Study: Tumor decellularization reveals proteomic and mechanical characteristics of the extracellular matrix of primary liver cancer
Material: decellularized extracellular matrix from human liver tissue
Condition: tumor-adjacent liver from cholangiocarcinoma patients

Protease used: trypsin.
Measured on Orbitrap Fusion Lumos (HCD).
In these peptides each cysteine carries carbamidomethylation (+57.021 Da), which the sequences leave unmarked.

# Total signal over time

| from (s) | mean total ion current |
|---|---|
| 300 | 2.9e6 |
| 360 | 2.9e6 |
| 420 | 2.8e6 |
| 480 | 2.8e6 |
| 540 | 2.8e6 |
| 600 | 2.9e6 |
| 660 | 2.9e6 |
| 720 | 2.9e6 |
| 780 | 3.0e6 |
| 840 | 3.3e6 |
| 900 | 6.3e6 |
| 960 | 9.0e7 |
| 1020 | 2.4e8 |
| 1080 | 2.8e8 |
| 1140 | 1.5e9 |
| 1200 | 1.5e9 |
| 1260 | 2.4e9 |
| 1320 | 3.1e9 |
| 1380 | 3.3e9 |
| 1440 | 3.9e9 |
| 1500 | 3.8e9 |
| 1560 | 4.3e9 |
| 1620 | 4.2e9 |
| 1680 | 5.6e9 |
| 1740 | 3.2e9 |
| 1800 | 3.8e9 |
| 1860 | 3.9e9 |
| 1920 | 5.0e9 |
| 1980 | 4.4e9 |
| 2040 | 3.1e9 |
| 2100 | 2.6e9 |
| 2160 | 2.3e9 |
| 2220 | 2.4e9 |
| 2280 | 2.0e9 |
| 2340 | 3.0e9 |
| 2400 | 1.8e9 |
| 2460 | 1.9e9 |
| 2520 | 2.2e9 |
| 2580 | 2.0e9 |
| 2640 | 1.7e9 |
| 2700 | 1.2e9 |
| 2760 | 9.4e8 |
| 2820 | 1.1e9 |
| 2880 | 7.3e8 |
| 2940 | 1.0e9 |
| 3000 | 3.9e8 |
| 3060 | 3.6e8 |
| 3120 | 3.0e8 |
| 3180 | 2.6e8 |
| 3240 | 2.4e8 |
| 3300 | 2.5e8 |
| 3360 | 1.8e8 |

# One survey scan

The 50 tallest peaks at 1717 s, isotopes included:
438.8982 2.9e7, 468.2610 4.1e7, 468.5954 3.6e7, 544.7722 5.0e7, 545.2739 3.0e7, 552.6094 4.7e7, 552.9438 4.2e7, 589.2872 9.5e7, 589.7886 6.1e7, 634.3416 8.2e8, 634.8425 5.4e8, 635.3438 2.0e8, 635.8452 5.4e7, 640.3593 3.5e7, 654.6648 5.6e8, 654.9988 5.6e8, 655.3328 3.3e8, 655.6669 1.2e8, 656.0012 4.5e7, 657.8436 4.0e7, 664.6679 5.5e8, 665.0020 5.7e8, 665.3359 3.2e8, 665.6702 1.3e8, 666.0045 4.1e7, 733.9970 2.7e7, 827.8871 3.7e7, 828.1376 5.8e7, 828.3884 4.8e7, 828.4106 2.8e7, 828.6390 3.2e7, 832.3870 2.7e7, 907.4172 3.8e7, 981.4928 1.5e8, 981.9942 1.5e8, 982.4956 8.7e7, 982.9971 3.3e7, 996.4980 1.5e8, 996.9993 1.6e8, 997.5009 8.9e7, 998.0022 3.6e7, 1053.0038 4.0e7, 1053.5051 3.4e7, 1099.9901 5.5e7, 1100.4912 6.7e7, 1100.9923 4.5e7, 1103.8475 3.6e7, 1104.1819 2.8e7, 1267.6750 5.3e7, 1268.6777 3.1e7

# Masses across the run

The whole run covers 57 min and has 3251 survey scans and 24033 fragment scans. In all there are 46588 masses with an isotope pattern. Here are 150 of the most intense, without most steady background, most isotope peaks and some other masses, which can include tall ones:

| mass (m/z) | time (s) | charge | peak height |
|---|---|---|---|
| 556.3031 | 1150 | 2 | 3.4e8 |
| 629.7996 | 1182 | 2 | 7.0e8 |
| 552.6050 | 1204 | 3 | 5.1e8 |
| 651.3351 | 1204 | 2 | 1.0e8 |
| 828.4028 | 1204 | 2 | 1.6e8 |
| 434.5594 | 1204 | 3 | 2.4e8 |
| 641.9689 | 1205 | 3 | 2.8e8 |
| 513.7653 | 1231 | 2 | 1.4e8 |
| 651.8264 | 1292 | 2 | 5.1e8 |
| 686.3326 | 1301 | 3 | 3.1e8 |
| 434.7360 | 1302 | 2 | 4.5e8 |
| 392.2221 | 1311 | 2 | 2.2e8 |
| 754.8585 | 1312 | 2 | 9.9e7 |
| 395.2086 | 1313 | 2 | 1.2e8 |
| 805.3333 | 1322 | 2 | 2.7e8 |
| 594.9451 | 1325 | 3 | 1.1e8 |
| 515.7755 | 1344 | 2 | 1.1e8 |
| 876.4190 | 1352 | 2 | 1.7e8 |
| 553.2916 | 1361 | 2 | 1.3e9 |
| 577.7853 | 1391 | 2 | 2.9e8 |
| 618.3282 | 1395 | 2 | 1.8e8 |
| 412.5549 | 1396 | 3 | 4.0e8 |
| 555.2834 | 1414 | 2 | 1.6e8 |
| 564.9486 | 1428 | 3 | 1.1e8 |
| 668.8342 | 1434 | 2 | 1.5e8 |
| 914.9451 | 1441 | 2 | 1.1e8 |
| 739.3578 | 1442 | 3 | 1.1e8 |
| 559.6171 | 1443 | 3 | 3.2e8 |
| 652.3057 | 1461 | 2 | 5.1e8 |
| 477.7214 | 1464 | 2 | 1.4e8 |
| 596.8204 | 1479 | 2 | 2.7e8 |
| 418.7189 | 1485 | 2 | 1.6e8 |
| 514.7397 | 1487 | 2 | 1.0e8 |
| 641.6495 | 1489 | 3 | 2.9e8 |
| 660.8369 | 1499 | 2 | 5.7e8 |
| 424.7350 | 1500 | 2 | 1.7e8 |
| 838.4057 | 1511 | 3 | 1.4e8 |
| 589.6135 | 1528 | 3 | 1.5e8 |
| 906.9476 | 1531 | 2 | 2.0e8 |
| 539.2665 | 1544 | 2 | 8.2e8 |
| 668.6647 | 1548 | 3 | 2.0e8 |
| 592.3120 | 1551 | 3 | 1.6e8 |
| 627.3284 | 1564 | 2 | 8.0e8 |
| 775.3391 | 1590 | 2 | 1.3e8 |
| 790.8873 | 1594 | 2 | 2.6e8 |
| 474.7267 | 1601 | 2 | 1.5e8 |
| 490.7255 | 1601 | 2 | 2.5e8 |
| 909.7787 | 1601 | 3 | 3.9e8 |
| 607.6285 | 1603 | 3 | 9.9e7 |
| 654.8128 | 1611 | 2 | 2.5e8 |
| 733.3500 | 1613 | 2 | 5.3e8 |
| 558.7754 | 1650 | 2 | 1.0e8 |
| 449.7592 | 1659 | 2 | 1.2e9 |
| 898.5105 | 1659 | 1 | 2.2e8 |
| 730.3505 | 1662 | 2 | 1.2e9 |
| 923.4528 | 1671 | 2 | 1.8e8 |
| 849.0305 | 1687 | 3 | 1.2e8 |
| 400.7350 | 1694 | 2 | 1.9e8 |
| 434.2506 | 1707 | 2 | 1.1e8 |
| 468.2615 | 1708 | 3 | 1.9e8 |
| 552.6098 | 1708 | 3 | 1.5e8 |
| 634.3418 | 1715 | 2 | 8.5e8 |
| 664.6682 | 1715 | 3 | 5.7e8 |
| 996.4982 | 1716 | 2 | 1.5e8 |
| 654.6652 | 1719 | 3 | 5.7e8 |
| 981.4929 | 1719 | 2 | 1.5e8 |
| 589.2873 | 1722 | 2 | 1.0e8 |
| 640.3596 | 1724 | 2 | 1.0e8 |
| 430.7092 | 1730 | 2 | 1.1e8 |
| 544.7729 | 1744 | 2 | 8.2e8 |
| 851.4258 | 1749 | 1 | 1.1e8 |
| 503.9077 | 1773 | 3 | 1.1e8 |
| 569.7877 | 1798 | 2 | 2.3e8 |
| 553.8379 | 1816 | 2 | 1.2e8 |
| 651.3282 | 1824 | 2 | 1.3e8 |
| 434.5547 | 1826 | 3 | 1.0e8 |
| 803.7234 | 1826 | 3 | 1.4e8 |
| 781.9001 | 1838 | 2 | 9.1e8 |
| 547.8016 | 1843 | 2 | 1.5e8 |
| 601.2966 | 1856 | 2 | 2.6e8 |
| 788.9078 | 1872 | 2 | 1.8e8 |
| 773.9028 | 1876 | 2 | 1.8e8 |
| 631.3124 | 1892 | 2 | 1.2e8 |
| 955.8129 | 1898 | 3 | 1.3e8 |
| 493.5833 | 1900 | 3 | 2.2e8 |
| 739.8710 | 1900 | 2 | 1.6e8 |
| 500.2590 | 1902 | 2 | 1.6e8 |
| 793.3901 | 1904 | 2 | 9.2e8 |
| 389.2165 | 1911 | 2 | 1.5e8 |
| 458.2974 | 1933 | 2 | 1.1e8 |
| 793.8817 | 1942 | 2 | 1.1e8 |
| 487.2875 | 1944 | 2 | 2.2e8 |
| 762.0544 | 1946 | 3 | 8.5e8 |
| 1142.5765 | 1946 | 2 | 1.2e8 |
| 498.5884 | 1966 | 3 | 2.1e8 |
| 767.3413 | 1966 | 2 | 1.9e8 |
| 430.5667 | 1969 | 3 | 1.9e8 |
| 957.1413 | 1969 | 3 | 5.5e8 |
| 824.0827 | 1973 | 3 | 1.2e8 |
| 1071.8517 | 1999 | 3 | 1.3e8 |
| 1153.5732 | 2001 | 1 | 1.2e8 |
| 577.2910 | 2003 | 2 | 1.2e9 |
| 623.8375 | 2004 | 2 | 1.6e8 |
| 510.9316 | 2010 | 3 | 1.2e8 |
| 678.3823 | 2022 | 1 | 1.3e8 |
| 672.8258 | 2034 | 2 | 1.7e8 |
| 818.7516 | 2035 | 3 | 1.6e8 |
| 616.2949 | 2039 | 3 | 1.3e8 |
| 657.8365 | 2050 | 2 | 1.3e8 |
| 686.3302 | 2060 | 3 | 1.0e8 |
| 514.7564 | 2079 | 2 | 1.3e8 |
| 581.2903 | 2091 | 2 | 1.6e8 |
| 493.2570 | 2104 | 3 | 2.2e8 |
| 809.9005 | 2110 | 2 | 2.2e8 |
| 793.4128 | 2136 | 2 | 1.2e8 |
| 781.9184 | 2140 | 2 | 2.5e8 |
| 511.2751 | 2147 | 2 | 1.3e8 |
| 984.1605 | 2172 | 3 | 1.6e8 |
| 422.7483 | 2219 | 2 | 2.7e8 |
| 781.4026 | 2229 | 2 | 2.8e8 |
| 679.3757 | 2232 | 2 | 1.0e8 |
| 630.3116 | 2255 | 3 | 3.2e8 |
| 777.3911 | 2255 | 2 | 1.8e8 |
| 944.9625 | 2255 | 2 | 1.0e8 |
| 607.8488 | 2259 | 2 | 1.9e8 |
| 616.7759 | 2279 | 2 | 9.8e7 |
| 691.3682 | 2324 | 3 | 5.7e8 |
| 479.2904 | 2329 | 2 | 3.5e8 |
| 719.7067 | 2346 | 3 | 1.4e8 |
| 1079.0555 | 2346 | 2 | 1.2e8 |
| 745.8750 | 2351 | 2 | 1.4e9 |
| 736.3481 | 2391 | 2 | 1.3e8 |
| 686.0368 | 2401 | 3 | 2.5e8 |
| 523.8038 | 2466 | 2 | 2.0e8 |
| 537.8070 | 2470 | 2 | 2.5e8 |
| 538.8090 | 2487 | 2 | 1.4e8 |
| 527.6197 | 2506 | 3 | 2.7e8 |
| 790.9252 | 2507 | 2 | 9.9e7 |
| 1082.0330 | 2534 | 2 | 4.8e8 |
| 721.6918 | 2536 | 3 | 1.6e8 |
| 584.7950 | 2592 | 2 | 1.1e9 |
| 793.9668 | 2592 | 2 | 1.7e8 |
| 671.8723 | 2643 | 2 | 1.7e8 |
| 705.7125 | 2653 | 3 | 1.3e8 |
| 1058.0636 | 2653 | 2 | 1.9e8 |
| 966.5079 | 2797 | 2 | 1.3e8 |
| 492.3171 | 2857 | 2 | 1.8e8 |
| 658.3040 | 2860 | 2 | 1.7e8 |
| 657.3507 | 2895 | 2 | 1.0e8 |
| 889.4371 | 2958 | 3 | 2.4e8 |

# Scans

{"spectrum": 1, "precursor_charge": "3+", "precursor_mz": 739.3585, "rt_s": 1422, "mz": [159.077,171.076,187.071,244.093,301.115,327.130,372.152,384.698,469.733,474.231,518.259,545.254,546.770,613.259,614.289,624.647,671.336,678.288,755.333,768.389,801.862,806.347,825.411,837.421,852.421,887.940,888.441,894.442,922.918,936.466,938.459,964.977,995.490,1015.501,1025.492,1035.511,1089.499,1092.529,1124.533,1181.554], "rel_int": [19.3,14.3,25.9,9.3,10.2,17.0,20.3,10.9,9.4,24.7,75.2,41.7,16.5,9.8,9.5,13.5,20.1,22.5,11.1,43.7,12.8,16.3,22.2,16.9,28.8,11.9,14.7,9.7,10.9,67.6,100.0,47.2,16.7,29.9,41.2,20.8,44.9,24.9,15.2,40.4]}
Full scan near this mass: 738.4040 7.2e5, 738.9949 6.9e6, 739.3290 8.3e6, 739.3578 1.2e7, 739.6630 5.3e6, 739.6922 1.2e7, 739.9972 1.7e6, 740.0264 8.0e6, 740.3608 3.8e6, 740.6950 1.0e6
Match: GETGPAGRP[Oxidation]GEVGPP[Oxidation]GPP[Oxidation]GPAGEK
How sure: 0.35
From: Collagen alpha-1(I) chain (COL1A1, P02452), if the peptide is right
Annotated peaks:
a2+: 159.077
P[Oxidation]G internal: 171.076
b2+: 187.071
b4-H2O+: 327.130
y8++: 384.698
y10++: 469.733
y11++: 518.259
y12++: 546.770
y7+: 671.336
y8+: 768.389
y9+: 825.411
y18++: 852.421
y19++: 887.940
y19++ 13C: 888.441
y20++: 936.466
y10+: 938.459
y21++: 964.977
y22++: 1015.501
y11+: 1035.511
y12+: 1092.529
b12+: 1124.533
b13+: 1181.554

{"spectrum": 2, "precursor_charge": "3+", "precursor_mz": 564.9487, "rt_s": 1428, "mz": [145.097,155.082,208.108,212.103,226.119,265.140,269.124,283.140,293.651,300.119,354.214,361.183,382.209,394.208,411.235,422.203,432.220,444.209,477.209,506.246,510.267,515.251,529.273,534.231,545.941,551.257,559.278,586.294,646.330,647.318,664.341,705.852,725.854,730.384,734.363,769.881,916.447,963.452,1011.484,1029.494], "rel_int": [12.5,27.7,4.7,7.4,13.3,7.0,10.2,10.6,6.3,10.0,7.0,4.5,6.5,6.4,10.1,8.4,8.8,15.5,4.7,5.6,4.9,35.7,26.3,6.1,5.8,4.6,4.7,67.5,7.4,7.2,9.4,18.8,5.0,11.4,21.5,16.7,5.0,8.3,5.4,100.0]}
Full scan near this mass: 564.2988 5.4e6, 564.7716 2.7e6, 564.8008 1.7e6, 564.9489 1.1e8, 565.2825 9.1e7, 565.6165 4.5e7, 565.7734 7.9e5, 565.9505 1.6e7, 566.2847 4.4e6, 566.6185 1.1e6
Match: ADLNHLGALGSDNPGNK
How sure: 0.90
From: Ubiquitin carboxyl-terminal hydrolase 29 (USP29, Q9HBJ7)
Annotated peaks:
PG internal: 155.082
NP internal: 212.103
y5++: 265.140
NPG internal: 269.124
b7++: 361.183
y11-H2O++: 506.246
y11++: 515.251
y5+: 529.273
b5-NH3+: 534.231
b5+: 551.257
prec-NH3+++: 559.278
b6-H2O+: 646.330
b6-NH3+: 647.318
b6+: 664.341
y11-H2O+: 1011.484
y11+: 1029.494

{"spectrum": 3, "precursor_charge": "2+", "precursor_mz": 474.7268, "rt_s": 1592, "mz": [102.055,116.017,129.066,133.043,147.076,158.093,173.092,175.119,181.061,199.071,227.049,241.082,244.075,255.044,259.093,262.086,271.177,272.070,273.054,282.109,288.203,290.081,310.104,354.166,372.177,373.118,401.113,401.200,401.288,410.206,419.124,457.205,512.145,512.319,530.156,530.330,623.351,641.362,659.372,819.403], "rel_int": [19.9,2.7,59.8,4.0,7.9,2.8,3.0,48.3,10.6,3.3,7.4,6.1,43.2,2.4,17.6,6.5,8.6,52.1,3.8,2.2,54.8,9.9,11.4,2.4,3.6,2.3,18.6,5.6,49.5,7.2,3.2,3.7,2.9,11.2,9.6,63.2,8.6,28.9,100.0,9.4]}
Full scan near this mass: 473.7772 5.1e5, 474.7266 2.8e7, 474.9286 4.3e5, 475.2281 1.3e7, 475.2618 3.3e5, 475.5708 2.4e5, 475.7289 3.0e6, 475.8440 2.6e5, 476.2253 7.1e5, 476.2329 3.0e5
Match: ECEEIIR
How sure: 0.99
From: Fibrinogen beta chain (FGB, P02675)
Annotated peaks:
a1+: 102.055
C(cam) immonium: 133.043
y1-NH3+: 158.093
y1+: 175.119
EE-H2O internal: 241.082
EE internal: 259.093
a2+: 262.086
y2-NH3+: 271.177
b2-H2O+: 272.070
y2+: 288.203
b2+: 290.081
EEI-H2O internal: 354.166
EEI internal: 372.177
b3-H2O+: 401.113
y6-H2O++: 401.200
y3+: 401.288
y6++: 410.206
b3+: 419.124
y4-H2O+: 512.319
b4-H2O+: 530.156
y4+: 530.330
y5-H2O+: 641.362
y5+: 659.372
y6+: 819.403

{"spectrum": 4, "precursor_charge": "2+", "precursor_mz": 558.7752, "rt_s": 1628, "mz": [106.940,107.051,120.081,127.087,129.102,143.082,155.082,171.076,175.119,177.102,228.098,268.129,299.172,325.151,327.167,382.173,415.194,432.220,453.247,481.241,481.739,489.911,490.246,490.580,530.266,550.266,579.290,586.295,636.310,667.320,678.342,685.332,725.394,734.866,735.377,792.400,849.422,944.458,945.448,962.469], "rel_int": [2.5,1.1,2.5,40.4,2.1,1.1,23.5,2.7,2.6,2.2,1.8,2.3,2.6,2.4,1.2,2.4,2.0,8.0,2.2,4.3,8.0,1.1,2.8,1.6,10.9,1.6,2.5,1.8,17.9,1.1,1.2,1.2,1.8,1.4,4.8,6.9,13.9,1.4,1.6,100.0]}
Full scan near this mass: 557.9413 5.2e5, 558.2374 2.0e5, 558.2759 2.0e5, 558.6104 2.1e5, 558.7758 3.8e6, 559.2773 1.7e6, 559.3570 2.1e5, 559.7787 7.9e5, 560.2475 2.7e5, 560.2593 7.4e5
Match: GPP[Oxidation]GGVGFP[Oxidation]GSR
How sure: 0.75
From: Collagen alpha-1(IV) chain (COL4A1, P02462), if the peptide is right
Annotated peaks:
F immonium: 120.081
a2+: 127.087
P[Oxidation]G-CO internal: 143.082
b2+: 155.082
P[Oxidation]G internal: 171.076
y1+: 175.119
P[Oxidation]GG internal: 228.098
b3+: 268.129
b4+: 325.151
P[Oxidation]GGV internal: 327.167
b5+: 382.173
y4-NH3+: 415.194
y4+: 432.220
a6+: 453.247
b6+: 481.241
y10++: 481.739
y11++: 530.266
prec-NH3++: 550.266
y5+: 579.290
y6+: 636.310
b8-H2O+: 667.320
b8+: 685.332
y7+: 735.377
y8+: 792.400
y9+: 849.422
y10-H2O+: 944.458
y10-NH3+: 945.448
y10+: 962.469

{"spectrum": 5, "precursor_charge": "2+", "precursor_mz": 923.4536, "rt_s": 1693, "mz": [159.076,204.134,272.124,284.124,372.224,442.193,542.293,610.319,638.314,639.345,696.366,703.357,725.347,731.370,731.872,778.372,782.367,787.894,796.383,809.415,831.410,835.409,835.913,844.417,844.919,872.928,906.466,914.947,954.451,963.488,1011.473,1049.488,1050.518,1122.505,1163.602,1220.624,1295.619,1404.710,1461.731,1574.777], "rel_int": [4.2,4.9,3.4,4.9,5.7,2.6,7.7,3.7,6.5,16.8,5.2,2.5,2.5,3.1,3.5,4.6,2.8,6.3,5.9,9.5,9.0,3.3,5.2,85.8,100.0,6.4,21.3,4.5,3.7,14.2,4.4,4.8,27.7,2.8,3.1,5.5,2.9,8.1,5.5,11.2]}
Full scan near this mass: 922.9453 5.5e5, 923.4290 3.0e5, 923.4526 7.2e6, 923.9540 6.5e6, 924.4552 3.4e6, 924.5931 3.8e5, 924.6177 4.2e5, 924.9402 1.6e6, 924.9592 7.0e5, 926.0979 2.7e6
Match: TGP[Oxidation]P[Oxidation]GPSGISGPP[Oxidation]GPP[Oxidation]GPAGK
How sure: 0.75
From: Collagen alpha-2(I) chain (COL1A2, P08123), if the peptide is right
Annotated peaks:
b2+: 159.076
y2+: 204.134
b3+: 272.124
GP[Oxidation]P[Oxidation] internal: 284.124
y4+: 372.224
b5+: 442.193
y6+: 542.293
y7+: 639.345
y8+: 696.366
y17++: 731.370
y17++ 13C: 731.872
b9-H2O+: 778.372
y18++: 787.894
b9+: 796.383
y9+: 809.415
y19-H2O++: 835.409
y19-H2O++ 13C: 835.913
y19++: 844.417
y19++ 13C: 844.919
y20++: 872.928
y10+: 906.466
y11+: 963.488
y12+: 1050.518
y13+: 1163.602
y14+: 1220.624
y16+: 1404.710
y17+: 1461.731
y18+: 1574.777

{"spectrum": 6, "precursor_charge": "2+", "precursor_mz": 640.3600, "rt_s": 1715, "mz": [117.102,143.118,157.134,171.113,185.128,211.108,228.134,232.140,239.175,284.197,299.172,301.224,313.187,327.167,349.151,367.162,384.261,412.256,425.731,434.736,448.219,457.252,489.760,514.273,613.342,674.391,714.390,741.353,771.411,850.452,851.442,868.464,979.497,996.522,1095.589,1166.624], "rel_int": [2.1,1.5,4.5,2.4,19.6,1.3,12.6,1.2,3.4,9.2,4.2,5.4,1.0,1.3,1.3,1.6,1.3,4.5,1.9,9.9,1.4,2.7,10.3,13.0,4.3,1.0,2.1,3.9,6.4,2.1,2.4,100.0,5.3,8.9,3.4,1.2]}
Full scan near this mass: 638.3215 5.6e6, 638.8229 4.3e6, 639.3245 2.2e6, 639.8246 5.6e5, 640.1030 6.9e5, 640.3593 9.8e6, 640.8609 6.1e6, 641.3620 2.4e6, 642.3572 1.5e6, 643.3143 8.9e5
Match: IAVQPGTVGPQGR
How sure: 0.99
From: Collagen alpha-2(IV) chain (COL4A2, P08572)
Annotated peaks:
AV-CO internal: 143.118
a2+: 157.134
AV internal: 171.113
b2+: 185.128
VQ internal: 228.134
y2+: 232.140
b3+: 284.197
AVQ internal: 299.172
a4+: 384.261
b4+: 412.256
y9-H2O++: 425.731
y9++: 434.736
y4+: 457.252
y10-H2O++: 489.760
y5+: 514.273
y6+: 613.342
y7+: 714.390
y8+: 771.411
y9-H2O+: 850.452
y9-NH3+: 851.442
y9+: 868.464
y10-NH3+: 979.497
y10+: 996.522
y11+: 1095.589
y12+: 1166.624

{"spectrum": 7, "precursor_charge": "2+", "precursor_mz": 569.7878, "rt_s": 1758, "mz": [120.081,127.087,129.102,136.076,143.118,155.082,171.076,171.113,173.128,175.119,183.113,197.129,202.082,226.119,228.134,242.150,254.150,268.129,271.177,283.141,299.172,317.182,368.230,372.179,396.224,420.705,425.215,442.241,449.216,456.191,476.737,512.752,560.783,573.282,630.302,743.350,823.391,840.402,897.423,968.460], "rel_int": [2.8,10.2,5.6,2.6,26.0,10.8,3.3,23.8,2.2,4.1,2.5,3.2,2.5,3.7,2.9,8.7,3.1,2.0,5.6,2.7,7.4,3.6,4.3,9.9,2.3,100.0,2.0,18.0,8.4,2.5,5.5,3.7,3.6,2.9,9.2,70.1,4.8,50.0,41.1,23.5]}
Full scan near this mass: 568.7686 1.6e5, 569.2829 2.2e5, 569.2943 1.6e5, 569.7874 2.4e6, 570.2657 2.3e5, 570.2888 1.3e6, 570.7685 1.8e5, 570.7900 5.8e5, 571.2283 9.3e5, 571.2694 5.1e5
Match: GLAGPP[Oxidation]GMP[Oxidation]GPR
How sure: 0.70
From: Collagen alpha-1(III) chain (COL3A1, P02461), if the peptide is right
Annotated peaks:
GP-CO internal: 127.087
a2+: 143.118
GP internal: 155.082
P[Oxidation]G internal: 171.076
b2+: 171.113
y1+: 175.119
AGP internal: 226.119
b3+: 242.150
GPP[Oxidation] internal: 268.129
a4+: 271.177
b4+: 299.172
a5+: 368.230
y7++: 372.179
b5+: 396.224
y8++: 420.705
y4-NH3+: 425.215
y4+: 442.241
y9++: 449.216
prec-H2O++: 560.783
y5+: 573.282
y6+: 630.302
y7+: 743.350
y8+: 840.402
y9+: 897.423
y10+: 968.460

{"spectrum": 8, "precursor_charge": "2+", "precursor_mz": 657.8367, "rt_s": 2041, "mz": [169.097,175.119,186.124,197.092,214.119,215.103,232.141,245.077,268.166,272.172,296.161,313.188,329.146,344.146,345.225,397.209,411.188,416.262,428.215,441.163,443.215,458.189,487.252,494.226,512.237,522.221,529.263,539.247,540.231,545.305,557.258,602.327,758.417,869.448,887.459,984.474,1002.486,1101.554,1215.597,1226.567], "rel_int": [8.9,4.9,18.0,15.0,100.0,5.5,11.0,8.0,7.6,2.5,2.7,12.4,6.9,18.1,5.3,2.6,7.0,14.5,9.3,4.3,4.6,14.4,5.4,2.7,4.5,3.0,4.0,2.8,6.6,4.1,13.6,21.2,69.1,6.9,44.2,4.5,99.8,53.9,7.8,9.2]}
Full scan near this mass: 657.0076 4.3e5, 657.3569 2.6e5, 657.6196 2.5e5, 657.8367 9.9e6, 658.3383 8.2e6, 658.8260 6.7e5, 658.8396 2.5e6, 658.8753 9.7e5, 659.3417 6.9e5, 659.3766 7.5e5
Match: VNVDEVGGEALGR
How sure: 0.99
From: Hemoglobin subunit beta (HBB, P68871) (or a close relative)
Annotated peaks:
y1+: 175.119
a2+: 186.124
b2-NH3+: 197.092
b2+: 214.119
VD internal: 215.103
y2+: 232.141
DE internal: 245.077
b3-NH3+: 296.161
b3+: 313.188
NVD internal: 329.146
VDE internal: 344.146
y3+: 345.225
b4-NH3+: 411.188
y4+: 416.262
b4+: 428.215
VDEV internal: 443.215
NVDE internal: 458.189
a5+: 529.263
b5-H2O+: 539.247
b5-NH3+: 540.231
y5+: 545.305
b5+: 557.258
y6+: 602.327
y8+: 758.417
y9-H2O+: 869.448
y9+: 887.459
y10-H2O+: 984.474
y10+: 1002.486
y11+: 1101.554
y12+: 1215.597

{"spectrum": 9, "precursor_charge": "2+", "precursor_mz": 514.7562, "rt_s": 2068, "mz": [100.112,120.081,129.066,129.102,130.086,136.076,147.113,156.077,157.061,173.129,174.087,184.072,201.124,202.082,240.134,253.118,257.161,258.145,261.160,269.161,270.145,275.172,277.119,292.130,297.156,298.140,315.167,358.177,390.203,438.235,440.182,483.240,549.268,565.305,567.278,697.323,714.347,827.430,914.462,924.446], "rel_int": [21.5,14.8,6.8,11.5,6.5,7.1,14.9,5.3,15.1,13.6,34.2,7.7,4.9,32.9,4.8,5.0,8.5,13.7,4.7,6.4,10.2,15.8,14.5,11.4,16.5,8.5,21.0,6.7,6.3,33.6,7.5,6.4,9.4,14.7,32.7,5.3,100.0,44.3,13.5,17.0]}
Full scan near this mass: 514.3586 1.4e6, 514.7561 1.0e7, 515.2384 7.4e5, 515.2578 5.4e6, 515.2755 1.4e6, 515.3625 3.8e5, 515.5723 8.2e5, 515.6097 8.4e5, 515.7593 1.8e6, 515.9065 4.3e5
Match: NSLFEYQK
How sure: 0.99
From: Fibrinogen alpha chain (FGA, P02671)
Annotated peaks:
F immonium: 120.081
y1-H2O+: 129.102
y1-NH3+: 130.086
Y immonium: 136.076
y1+: 147.113
SL-CO internal: 173.129
a2+: 174.087
b2-H2O+: 184.072
SL internal: 201.124
b2+: 202.082
y2-H2O+: 257.161
y2-NH3+: 258.145
LF internal: 261.160
y2+: 275.172
FE internal: 277.119
YQ internal: 292.130
b3-H2O+: 297.156
b3-NH3+: 298.140
b3+: 315.167
LFE internal: 390.203
y3+: 438.235
FEY internal: 440.182
y4-H2O+: 549.268
y4+: 567.278
y5-NH3+: 697.323
y5+: 714.347
y6+: 827.430
y7+: 914.462

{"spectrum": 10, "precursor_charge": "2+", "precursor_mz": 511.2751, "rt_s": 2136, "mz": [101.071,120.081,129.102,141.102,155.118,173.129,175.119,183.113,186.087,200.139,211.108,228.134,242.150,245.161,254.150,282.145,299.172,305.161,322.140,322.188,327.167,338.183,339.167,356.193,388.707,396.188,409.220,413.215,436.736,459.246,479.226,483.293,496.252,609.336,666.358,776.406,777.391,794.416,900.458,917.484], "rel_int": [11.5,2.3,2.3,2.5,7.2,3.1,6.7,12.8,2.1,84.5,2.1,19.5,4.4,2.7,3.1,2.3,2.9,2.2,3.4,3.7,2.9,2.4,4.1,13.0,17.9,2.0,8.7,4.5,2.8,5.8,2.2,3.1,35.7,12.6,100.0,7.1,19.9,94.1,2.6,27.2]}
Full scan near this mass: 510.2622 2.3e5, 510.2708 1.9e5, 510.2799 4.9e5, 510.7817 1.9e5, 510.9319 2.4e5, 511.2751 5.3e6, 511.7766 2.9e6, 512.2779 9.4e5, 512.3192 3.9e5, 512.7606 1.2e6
Match: NLQGISSFR
How sure: 0.99
From: Collagen alpha-2(VI) chain (COL6A2, P12110)
Annotated peaks:
Q immonium: 101.071
F immonium: 120.081
y1+: 175.119
QG internal: 186.087
a2+: 200.139
b2-NH3+: 211.108
b2+: 228.134
LQ internal: 242.150
LQG internal: 299.172
y2-NH3+: 305.161
SSF internal: 322.140
y2+: 322.188
b3-H2O+: 338.183
b3-NH3+: 339.167
b3+: 356.193
y7-H2O++: 388.707
b4-NH3+: 396.188
y3+: 409.220
b4+: 413.215
y4-NH3+: 479.226
y4+: 496.252
y5+: 609.336
y6+: 666.358
y7-H2O+: 776.406
y7-NH3+: 777.391
y7+: 794.416

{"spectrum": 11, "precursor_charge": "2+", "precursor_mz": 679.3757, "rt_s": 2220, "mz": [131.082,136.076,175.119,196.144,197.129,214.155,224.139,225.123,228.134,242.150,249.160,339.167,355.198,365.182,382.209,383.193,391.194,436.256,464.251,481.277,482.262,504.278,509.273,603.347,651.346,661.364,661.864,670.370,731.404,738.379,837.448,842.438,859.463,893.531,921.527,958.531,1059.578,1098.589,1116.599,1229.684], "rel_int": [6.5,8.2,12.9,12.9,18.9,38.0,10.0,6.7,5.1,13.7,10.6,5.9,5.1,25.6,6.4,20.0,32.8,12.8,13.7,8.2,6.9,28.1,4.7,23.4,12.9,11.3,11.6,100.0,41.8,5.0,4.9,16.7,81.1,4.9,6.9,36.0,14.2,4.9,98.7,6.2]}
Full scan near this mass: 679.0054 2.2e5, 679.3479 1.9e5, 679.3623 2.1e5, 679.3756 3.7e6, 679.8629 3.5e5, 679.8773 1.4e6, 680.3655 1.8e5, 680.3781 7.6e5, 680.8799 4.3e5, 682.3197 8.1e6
Match: QLGTVQQVISER
How sure: 0.99
From: Collagen alpha-3(VI) chain (COL6A3, P12111)
Annotated peaks:
y1+: 175.119
a2+: 214.155
b2-H2O+: 224.139
b2-NH3+: 225.123
VQ internal: 228.134
b2+: 242.150
b4-H2O+: 382.209
b4-NH3+: 383.193
y3+: 391.194
b5-H2O+: 481.277
b5-NH3+: 482.262
y4+: 504.278
y5+: 603.347
prec-H2O++: 670.370
y6+: 731.404
b7-NH3+: 738.379
b8-NH3+: 837.448
y7-NH3+: 842.438
y7+: 859.463
y8+: 958.531
y9+: 1059.578
y10-H2O+: 1098.589
y10+: 1116.599
y11+: 1229.684

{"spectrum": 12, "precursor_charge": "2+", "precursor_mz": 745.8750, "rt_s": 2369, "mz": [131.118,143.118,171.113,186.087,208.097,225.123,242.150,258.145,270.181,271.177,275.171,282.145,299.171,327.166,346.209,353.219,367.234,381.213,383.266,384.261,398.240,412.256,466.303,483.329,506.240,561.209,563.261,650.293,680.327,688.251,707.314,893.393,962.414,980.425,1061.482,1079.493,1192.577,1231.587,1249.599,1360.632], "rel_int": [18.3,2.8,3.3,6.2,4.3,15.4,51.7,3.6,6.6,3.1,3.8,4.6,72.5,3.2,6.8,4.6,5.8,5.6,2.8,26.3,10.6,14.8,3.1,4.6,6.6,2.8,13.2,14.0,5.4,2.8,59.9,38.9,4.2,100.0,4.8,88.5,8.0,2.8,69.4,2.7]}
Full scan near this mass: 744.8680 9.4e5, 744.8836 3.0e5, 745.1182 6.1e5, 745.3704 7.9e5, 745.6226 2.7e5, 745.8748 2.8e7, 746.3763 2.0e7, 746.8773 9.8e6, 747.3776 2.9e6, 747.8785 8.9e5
Match: LQGIVSWGSGCAQK
How sure: 0.99
From: Serine protease 1 (PRSS1, P00760, Bos taurus), a common contaminant
Annotated peaks:
GI-CO internal: 143.118
GI internal: 171.113
QG internal: 186.087
b2-NH3+: 225.123
b2+: 242.150
y2-NH3+: 258.145
GIV internal: 270.181
a3+: 271.177
y2+: 275.171
b3-NH3+: 282.145
b3+: 299.171
y3+: 346.209
a4+: 384.261
QGIV internal: 398.240
b4+: 412.256
y4+: 506.240
y5+: 563.261
y6+: 650.293
y13-H2O++: 680.327
y7+: 707.314
y8+: 893.393
y9-H2O+: 962.414
y9+: 980.425
y10-H2O+: 1061.482
y10+: 1079.493
y11+: 1192.577
y12-H2O+: 1231.587
y12+: 1249.599
y13-NH3+: 1360.632

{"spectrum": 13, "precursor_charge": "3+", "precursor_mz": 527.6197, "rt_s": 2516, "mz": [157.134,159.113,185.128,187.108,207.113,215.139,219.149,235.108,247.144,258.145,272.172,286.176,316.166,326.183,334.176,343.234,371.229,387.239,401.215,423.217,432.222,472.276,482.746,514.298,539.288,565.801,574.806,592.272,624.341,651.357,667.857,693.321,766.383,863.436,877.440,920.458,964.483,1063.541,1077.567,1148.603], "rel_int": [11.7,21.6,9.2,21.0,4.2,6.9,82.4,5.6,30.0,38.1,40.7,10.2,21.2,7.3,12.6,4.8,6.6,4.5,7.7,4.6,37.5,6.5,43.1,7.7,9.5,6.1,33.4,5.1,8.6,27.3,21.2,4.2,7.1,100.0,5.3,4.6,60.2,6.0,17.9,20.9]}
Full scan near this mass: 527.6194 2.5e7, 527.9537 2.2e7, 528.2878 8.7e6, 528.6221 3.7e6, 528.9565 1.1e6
Match: VFSVAITPDHLEPR
How sure: 0.99
From: Collagen alpha-1(VI) chain (COL6A1, P12109)
Annotated peaks:
AI-CO internal: 157.134
SV-CO internal: 159.113
AI internal: 185.128
SV internal: 187.108
FS-CO internal: 207.113
IT internal: 215.139
a2+: 219.149
FS internal: 235.108
b2+: 247.144
SVA internal: 258.145
y2+: 272.172
AIT internal: 286.176
b3-H2O+: 316.166
y5++: 326.183
b3+: 334.176
SVAI internal: 371.229
y3+: 401.215
y7-H2O++: 423.217
y7++: 432.222
y8++: 482.746
y4+: 514.298
y9++: 539.288
y10-H2O++: 565.801
y10++: 574.806
PDHLE internal: 592.272
y11++: 624.341
y5+: 651.357
y12++: 667.857
y6+: 766.383
y7+: 863.436
y8+: 964.483
y9+: 1077.567
y10+: 1148.603

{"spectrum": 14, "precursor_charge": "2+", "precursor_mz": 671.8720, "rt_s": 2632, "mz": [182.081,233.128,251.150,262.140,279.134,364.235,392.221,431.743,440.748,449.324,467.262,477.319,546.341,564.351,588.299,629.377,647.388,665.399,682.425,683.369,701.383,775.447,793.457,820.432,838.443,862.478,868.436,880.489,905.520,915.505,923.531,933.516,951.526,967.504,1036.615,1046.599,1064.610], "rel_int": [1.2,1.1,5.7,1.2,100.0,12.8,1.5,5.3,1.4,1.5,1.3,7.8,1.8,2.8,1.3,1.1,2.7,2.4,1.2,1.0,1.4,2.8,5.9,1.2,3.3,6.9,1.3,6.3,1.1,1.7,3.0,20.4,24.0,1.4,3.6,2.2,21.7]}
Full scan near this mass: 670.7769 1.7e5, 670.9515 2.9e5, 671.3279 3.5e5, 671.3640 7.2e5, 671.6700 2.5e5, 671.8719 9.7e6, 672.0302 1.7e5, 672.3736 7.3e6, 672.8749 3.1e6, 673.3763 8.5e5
Match: IHLISTQSAIPY
How sure: 0.99
From: Fibrinogen gamma chain (FGG, P02679)
Annotated peaks:
y1+: 182.081
b2+: 251.150
y2+: 279.134
b3+: 364.235
y3+: 392.221
b8-H2O++: 431.743
b8++: 440.748
a4+: 449.324
b9-H2O++: 467.262
b4+: 477.319
b5-H2O+: 546.341
b5+: 564.351
b6-H2O+: 647.388
b6+: 665.399
b7-H2O+: 775.447
b7+: 793.457
b8-H2O+: 862.478
b8+: 880.489
a9+: 923.531
b9-H2O+: 933.516
b9+: 951.526
a10+: 1036.615
b10-H2O+: 1046.599
b10+: 1064.610

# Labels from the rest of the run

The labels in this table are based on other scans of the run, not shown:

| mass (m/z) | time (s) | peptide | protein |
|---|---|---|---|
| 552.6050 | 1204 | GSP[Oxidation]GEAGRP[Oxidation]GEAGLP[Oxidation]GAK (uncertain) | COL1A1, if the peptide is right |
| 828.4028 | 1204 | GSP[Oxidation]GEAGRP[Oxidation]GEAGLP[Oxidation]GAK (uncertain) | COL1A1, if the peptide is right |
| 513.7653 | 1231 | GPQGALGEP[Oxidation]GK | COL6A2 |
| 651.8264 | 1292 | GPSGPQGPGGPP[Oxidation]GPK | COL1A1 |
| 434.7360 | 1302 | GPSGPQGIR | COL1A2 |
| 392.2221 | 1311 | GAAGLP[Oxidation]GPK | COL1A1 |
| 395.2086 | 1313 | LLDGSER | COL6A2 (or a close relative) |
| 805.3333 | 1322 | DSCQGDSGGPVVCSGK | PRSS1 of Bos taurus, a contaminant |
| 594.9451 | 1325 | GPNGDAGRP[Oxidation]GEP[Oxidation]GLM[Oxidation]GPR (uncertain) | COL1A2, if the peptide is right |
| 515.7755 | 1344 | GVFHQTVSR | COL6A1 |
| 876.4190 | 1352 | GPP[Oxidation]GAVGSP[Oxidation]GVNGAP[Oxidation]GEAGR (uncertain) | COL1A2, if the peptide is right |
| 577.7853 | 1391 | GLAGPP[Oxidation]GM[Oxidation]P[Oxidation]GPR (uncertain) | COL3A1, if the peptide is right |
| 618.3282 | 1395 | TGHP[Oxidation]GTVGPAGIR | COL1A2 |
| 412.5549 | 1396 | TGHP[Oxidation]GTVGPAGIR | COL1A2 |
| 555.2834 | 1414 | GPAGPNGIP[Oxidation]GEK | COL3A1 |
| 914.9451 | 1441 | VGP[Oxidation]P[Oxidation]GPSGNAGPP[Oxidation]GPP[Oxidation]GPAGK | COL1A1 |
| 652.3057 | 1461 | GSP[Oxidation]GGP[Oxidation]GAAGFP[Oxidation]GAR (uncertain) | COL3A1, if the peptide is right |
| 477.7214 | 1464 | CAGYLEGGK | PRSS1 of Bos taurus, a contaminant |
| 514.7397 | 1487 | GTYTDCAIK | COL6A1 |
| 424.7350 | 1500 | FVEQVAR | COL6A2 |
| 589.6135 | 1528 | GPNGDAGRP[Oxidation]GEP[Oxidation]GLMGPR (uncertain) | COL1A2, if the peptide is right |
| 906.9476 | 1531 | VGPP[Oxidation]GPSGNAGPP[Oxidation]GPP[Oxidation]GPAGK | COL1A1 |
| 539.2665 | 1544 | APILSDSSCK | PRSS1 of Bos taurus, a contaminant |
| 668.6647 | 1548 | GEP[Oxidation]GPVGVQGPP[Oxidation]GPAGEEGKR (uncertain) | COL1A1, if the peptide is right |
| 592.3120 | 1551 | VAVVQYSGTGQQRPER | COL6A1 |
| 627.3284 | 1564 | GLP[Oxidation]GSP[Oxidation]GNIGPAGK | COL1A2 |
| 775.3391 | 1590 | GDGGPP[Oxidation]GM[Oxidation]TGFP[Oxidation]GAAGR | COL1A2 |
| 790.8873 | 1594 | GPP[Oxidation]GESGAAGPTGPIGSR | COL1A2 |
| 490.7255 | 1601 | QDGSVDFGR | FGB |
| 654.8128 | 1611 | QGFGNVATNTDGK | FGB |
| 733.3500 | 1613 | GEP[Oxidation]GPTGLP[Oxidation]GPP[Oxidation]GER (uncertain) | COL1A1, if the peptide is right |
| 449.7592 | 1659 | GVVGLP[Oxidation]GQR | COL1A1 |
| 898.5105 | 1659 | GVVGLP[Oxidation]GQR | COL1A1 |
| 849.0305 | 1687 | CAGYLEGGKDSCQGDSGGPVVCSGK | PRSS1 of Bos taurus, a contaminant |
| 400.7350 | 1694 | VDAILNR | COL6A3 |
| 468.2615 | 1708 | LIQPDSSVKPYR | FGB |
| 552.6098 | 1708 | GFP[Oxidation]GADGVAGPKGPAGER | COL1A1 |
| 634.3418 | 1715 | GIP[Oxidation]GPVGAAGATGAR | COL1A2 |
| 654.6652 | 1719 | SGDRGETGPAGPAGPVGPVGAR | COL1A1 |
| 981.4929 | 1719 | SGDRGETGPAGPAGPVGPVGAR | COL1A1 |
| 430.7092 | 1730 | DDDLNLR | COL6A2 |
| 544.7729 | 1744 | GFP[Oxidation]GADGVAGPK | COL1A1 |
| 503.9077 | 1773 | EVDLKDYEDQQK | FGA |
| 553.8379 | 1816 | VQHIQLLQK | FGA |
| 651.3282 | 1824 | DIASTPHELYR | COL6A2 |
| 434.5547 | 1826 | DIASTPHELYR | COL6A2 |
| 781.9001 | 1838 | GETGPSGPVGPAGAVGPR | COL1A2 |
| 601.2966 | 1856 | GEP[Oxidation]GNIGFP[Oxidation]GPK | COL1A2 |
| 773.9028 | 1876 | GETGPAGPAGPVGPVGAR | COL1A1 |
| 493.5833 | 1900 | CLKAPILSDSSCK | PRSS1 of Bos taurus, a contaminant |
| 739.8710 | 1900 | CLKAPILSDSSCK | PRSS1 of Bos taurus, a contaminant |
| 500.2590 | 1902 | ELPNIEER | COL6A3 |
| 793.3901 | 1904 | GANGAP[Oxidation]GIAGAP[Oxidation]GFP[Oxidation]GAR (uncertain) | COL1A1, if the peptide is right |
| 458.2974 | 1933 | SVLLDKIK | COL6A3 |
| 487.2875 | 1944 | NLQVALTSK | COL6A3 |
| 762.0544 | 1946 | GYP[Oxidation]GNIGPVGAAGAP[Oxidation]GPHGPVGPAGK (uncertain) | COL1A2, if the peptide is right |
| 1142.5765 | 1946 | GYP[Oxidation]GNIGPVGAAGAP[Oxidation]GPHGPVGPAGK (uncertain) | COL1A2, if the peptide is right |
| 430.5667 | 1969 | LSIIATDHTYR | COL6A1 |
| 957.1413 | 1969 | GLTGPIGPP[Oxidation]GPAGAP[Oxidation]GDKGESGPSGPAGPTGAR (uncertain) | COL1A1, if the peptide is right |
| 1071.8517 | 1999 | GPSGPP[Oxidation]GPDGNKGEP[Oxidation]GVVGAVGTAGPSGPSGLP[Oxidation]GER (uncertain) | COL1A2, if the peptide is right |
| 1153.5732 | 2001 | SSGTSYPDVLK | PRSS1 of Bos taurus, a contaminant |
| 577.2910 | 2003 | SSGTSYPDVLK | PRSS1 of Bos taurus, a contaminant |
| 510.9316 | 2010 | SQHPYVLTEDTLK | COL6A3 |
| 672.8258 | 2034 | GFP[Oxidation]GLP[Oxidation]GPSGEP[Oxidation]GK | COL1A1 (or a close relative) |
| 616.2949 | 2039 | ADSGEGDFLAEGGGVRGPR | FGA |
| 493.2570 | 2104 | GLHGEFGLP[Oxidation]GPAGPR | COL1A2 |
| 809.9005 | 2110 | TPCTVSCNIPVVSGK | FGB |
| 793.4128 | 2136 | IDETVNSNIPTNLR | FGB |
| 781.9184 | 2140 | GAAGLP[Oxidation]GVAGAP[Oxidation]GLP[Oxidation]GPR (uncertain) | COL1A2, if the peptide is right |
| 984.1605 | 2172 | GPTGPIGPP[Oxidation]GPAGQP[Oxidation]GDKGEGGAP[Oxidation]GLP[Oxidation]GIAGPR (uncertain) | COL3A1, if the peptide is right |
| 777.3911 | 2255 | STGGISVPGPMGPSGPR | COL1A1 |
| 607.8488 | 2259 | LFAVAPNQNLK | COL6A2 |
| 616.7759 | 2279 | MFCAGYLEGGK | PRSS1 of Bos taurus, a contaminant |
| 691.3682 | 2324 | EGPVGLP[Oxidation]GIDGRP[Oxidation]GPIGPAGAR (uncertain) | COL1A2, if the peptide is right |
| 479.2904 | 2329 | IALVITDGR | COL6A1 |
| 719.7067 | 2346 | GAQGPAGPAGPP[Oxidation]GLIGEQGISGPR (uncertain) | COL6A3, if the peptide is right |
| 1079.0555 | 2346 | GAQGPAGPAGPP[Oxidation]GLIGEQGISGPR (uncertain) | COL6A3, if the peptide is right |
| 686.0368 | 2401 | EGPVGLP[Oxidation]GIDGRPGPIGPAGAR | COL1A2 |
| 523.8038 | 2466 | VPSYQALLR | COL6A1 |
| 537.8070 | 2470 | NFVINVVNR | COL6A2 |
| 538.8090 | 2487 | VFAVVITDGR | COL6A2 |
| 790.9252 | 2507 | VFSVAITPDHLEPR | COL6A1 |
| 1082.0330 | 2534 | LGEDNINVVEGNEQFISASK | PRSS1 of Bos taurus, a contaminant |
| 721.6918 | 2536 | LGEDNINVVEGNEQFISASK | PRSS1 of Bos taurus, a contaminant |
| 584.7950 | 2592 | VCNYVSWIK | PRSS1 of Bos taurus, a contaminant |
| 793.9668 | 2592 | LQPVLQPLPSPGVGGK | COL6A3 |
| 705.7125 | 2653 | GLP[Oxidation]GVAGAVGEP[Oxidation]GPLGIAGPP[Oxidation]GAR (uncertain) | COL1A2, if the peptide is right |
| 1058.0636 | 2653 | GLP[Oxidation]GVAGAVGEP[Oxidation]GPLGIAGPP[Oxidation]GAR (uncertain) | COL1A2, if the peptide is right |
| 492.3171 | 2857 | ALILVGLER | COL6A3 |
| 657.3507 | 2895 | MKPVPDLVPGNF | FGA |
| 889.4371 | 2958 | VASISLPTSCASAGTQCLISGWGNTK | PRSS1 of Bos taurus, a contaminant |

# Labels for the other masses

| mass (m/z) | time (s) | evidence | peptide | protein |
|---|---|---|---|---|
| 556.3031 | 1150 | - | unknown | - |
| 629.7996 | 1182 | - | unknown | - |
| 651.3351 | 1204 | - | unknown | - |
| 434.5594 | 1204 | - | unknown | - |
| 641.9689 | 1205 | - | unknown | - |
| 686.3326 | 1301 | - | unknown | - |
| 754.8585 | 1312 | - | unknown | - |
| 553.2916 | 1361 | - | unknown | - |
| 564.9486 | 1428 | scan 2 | ADLNHLGALGSDNPGNK | USP29 |
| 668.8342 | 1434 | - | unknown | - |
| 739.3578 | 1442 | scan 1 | GETGPAGRP[Oxidation]GEVGPP[Oxidation]GPP[Oxidation]GPAGEK (only a guess) | COL1A1, if the peptide is right |
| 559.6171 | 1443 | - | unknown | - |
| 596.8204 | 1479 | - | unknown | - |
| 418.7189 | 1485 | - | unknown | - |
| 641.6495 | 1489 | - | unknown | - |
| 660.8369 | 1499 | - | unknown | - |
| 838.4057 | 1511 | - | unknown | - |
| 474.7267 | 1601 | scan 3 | ECEEIIR | FGB |
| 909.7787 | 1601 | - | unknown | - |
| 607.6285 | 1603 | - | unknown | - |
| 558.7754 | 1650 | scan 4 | GPP[Oxidation]GGVGFP[Oxidation]GSR (uncertain) | COL4A1, if the peptide is right |
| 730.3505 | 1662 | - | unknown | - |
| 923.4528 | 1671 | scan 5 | TGP[Oxidation]P[Oxidation]GPSGISGPP[Oxidation]GPP[Oxidation]GPAGK (uncertain) | COL1A2, if the peptide is right |
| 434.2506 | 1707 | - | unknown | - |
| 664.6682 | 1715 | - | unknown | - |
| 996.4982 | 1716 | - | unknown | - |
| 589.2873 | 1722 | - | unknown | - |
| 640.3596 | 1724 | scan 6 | IAVQPGTVGPQGR | COL4A2 |
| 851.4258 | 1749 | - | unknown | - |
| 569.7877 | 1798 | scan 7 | GLAGPP[Oxidation]GMP[Oxidation]GPR (uncertain) | COL3A1, if the peptide is right |
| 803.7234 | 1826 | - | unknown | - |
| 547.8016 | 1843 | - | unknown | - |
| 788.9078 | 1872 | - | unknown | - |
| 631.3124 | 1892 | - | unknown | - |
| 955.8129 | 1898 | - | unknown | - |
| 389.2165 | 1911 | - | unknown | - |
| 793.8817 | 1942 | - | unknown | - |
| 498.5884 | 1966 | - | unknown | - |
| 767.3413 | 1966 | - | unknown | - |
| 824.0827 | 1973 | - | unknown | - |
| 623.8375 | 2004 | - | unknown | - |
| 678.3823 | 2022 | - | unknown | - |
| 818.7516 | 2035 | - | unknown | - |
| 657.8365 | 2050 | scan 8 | VNVDEVGGEALGR | HBB (or a close relative) |
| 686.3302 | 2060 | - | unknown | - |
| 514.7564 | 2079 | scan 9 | NSLFEYQK | FGA |
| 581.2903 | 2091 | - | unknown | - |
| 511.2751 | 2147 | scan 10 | NLQGISSFR | COL6A2 |
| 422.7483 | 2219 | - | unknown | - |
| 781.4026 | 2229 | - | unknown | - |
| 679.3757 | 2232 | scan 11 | QLGTVQQVISER | COL6A3 |
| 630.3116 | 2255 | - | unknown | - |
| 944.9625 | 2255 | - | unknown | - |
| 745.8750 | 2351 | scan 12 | LQGIVSWGSGCAQK | PRSS1 of Bos taurus, a contaminant |
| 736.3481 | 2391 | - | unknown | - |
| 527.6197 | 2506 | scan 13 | VFSVAITPDHLEPR | COL6A1 |
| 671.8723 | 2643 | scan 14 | IHLISTQSAIPY | FGG |
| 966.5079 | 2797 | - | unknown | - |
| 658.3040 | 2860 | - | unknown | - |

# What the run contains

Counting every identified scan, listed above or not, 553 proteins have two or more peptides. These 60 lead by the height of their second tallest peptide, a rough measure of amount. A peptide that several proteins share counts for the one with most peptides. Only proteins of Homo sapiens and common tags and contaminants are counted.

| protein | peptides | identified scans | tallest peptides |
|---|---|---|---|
| Serine protease 1 (PRSS1, P00760, Bos taurus), a common contaminant | 68 | 192 | 1.4e9 1.2e9 1.1e9 |
| Collagen alpha-1(I) chain (COL1A1, P02452) | 65 | 248 | 1.2e9 9.2e8 8.2e8 |
| Collagen alpha-2(I) chain (COL1A2, P08123) | 70 | 184 | 9.1e8 8.5e8 8.5e8 |
| Collagen alpha-1(III) chain (COL3A1, P02461) | 71 | 183 | 5.1e8 2.9e8 1.6e8 |
| Collagen alpha-1(VI) chain (COL6A1, P12109) | 124 | 217 | 3.5e8 2.7e8 2.0e8 |
| Fibrinogen beta chain (FGB, P02675) | 97 | 224 | 2.5e8 2.5e8 2.2e8 |
| Collagen alpha-3(VI) chain (COL6A3, P12111) | 272 | 422 | 2.2e8 1.9e8 1.8e8 |
| Collagen alpha-2(VI) chain (COL6A2, P12110) | 92 | 178 | 2.5e8 1.9e8 1.7e8 |
| Fibrinogen gamma chain (FGG, P02679) | 62 | 141 | 2.3e8 1.7e8 9.7e7 |
| Fibrinogen alpha chain (FGA, P02671) | 72 | 156 | 2.2e8 1.3e8 1.3e8 |
| Fibrillin-1 (FBN1, P35555) | 150 | 244 | 9.5e7 8.5e7 7.8e7 |
| L-xylulose reductase (DCXR, Q7Z4W1) | 29 | 42 | 8.5e7 7.9e7 5.3e7 |
| Collagen alpha-2(IV) chain (COL4A2, P08572) | 26 | 59 | 1.0e8 7.8e7 5.3e7 |
| Hemoglobin subunit alpha (HBA1, P69905) | 22 | 41 | 7.3e7 6.7e7 4.3e7 |
| DnaJ homolog subfamily B member 9 (DNAJB9, Q9UBS3) | 36 | 70 | 1.1e8 6.4e7 5.2e7 |
| Vitronectin (VTN, P04004) | 27 | 52 | 6.3e7 6.1e7 3.6e7 |
| Elastin (ELN, P15502) | 42 | 60 | 6.4e7 5.9e7 4.8e7 |
| Hemoglobin subunit beta (HBB, P68871) | 22 | 45 | 1.3e8 5.5e7 5.1e7 |
| Collagen alpha-1(IV) chain (COL4A1, P02462) | 16 | 27 | 1.0e8 5.1e7 4.6e7 |
| Complement C3 (C3, P01024) | 44 | 70 | 5.3e7 4.6e7 3.9e7 |
| Serum amyloid P-component (APCS, P02743) | 15 | 19 | 6.6e7 4.6e7 2.3e7 |
| Fibronectin (FN1, P02751) | 131 | 171 | 7.9e7 4.0e7 3.9e7 |
| All-trans-retinol dehydrogenase [NAD(+)] ADH1B (ADH1B, P00325) | 28 | 41 | 3.7e7 3.4e7 2.8e7 |
| Transforming growth factor-beta-induced protein ig-h3 (TGFBI, Q15582) | 50 | 77 | 3.5e7 3.2e7 2.9e7 |
| Basement membrane-specific heparan sulfate proteoglycan core protein (HSPG2, P98160) | 178 | 230 | 3.4e7 2.8e7 2.8e7 |
| Collagen alpha-2(V) chain (COL5A2, P05997) | 15 | 26 | 3.0e7 2.6e7 1.4e7 |
| Protein-glutamine gamma-glutamyltransferase 2 (TGM2, P21980) | 50 | 78 | 3.5e7 2.5e7 2.3e7 |
| Elongation factor 1-alpha 1 (EEF1A1, P68104) (or a close relative) | 30 | 42 | 2.9e7 2.5e7 1.7e7 |
| Histone H2A type 1-D (H2AC7, P20671) (or a close relative) | 7 | 10 | 3.9e7 2.5e7 7.7e6 |
| EMILIN-1 (EMILIN1, Q9Y6C2) | 38 | 46 | 4.9e7 2.4e7 2.1e7 |
| Clusterin (CLU, P10909) | 25 | 34 | 3.6e7 2.2e7 1.4e7 |
| Actin, cytoplasmic 2 (ACTG1, P63261) | 27 | 37 | 2.2e7 2.1e7 2.0e7 |
| Albumin (ALB, P02768) | 55 | 75 | 2.1e7 2.0e7 1.9e7 |
| Peroxiredoxin-1 (PRDX1, Q06830) | 17 | 25 | 3.7e7 1.8e7 1.5e7 |
| Inhibin beta E chain (INHBE, P58166) | 21 | 36 | 4.7e7 1.7e7 8.4e6 |
| Histone H4 (H4C1, P62805) | 8 | 13 | 2.6e7 1.6e7 6.0e6 |
| Histone H2B type 1-D (H2BC5, P58876) (or a close relative) | 7 | 10 | 4.3e7 1.6e7 4.0e6 |
| Histone H3.3 (H3-3A, P84243) (or a close relative) | 8 | 12 | 1.7e7 1.5e7 7.2e6 |
| Large ribosomal subunit protein eL13 (RPL13, P26373) | 7 | 8 | 1.8e7 1.5e7 1.5e7 |
| All-trans-retinol dehydrogenase [NAD(+)] ADH4 (ADH4, P08319) | 26 | 31 | 1.4e7 1.4e7 1.2e7 |
| Poly(rC)-binding protein 1 (PCBP1, Q15365) | 12 | 16 | 2.7e7 1.4e7 1.1e7 |
| Fructose-bisphosphate aldolase B (ALDOB, P05062) | 24 | 30 | 1.7e7 1.3e7 9.8e6 |
| Glyceraldehyde-3-phosphate dehydrogenase (GAPDH, P04406) | 18 | 23 | 1.5e7 1.3e7 1.1e7 |
| Tubulointerstitial nephritis antigen-like (TINAGL1, Q9GZM7) | 26 | 36 | 1.4e7 1.2e7 9.1e6 |
| Albumin (ALB, P02769, Bos taurus), a common contaminant | 30 | 50 | 1.2e7 1.1e7 6.2e6 |
| Metalloproteinase inhibitor 3 (TIMP3, P35625) | 17 | 32 | 4.6e7 1.1e7 1.0e7 |
| Protein AMBP (AMBP, P02760) | 9 | 9 | 2.1e7 1.1e7 3.5e6 |
| Glutathione S-transferase A1 (GSTA1, P08263) (or a close relative) | 6 | 7 | 1.5e7 1.1e7 6.5e6 |
| Tubulin alpha-1B chain (TUBA1B, P68363) (or a close relative) | 21 | 28 | 1.0e7 1.0e7 6.3e6 |
| Biglycan (BGN, P21810) | 16 | 19 | 1.3e7 1.0e7 5.5e6 |
| Galectin-4 (LGALS4, P56470) | 14 | 19 | 1.6e7 1.0e7 9.6e6 |
| Small ribosomal subunit protein uS17 (RPS11, P62280) | 7 | 11 | 1.1e7 9.7e6 4.6e6 |
| Small ribosomal subunit protein uS15 (RPS13, P62277) | 10 | 11 | 1.0e7 9.4e6 5.9e6 |
| Argininosuccinate synthase (ASS1, P00966) | 19 | 23 | 9.4e6 9.3e6 8.0e6 |
| Apolipoprotein E (APOE, P02649) | 18 | 28 | 1.4e7 9.0e6 7.7e6 |
| Heterogeneous nuclear ribonucleoprotein K (HNRNPK, P61978) | 19 | 23 | 1.6e7 8.9e6 8.3e6 |
| Laminin subunit beta-2 (LAMB2, P55268) | 41 | 49 | 9.4e6 8.8e6 7.6e6 |
| Complement C4-B (C4B, P0C0L5) | 28 | 32 | 1.4e7 8.7e6 8.3e6 |
| Heterogeneous nuclear ribonucleoproteins A2/B1 (HNRNPA2B1, P22626) | 15 | 19 | 9.6e6 8.7e6 2.6e6 |
| Stromal cell-derived factor 1 (CXCL12, P48061) | 5 | 5 | 8.9e6 8.7e6 6.3e6 |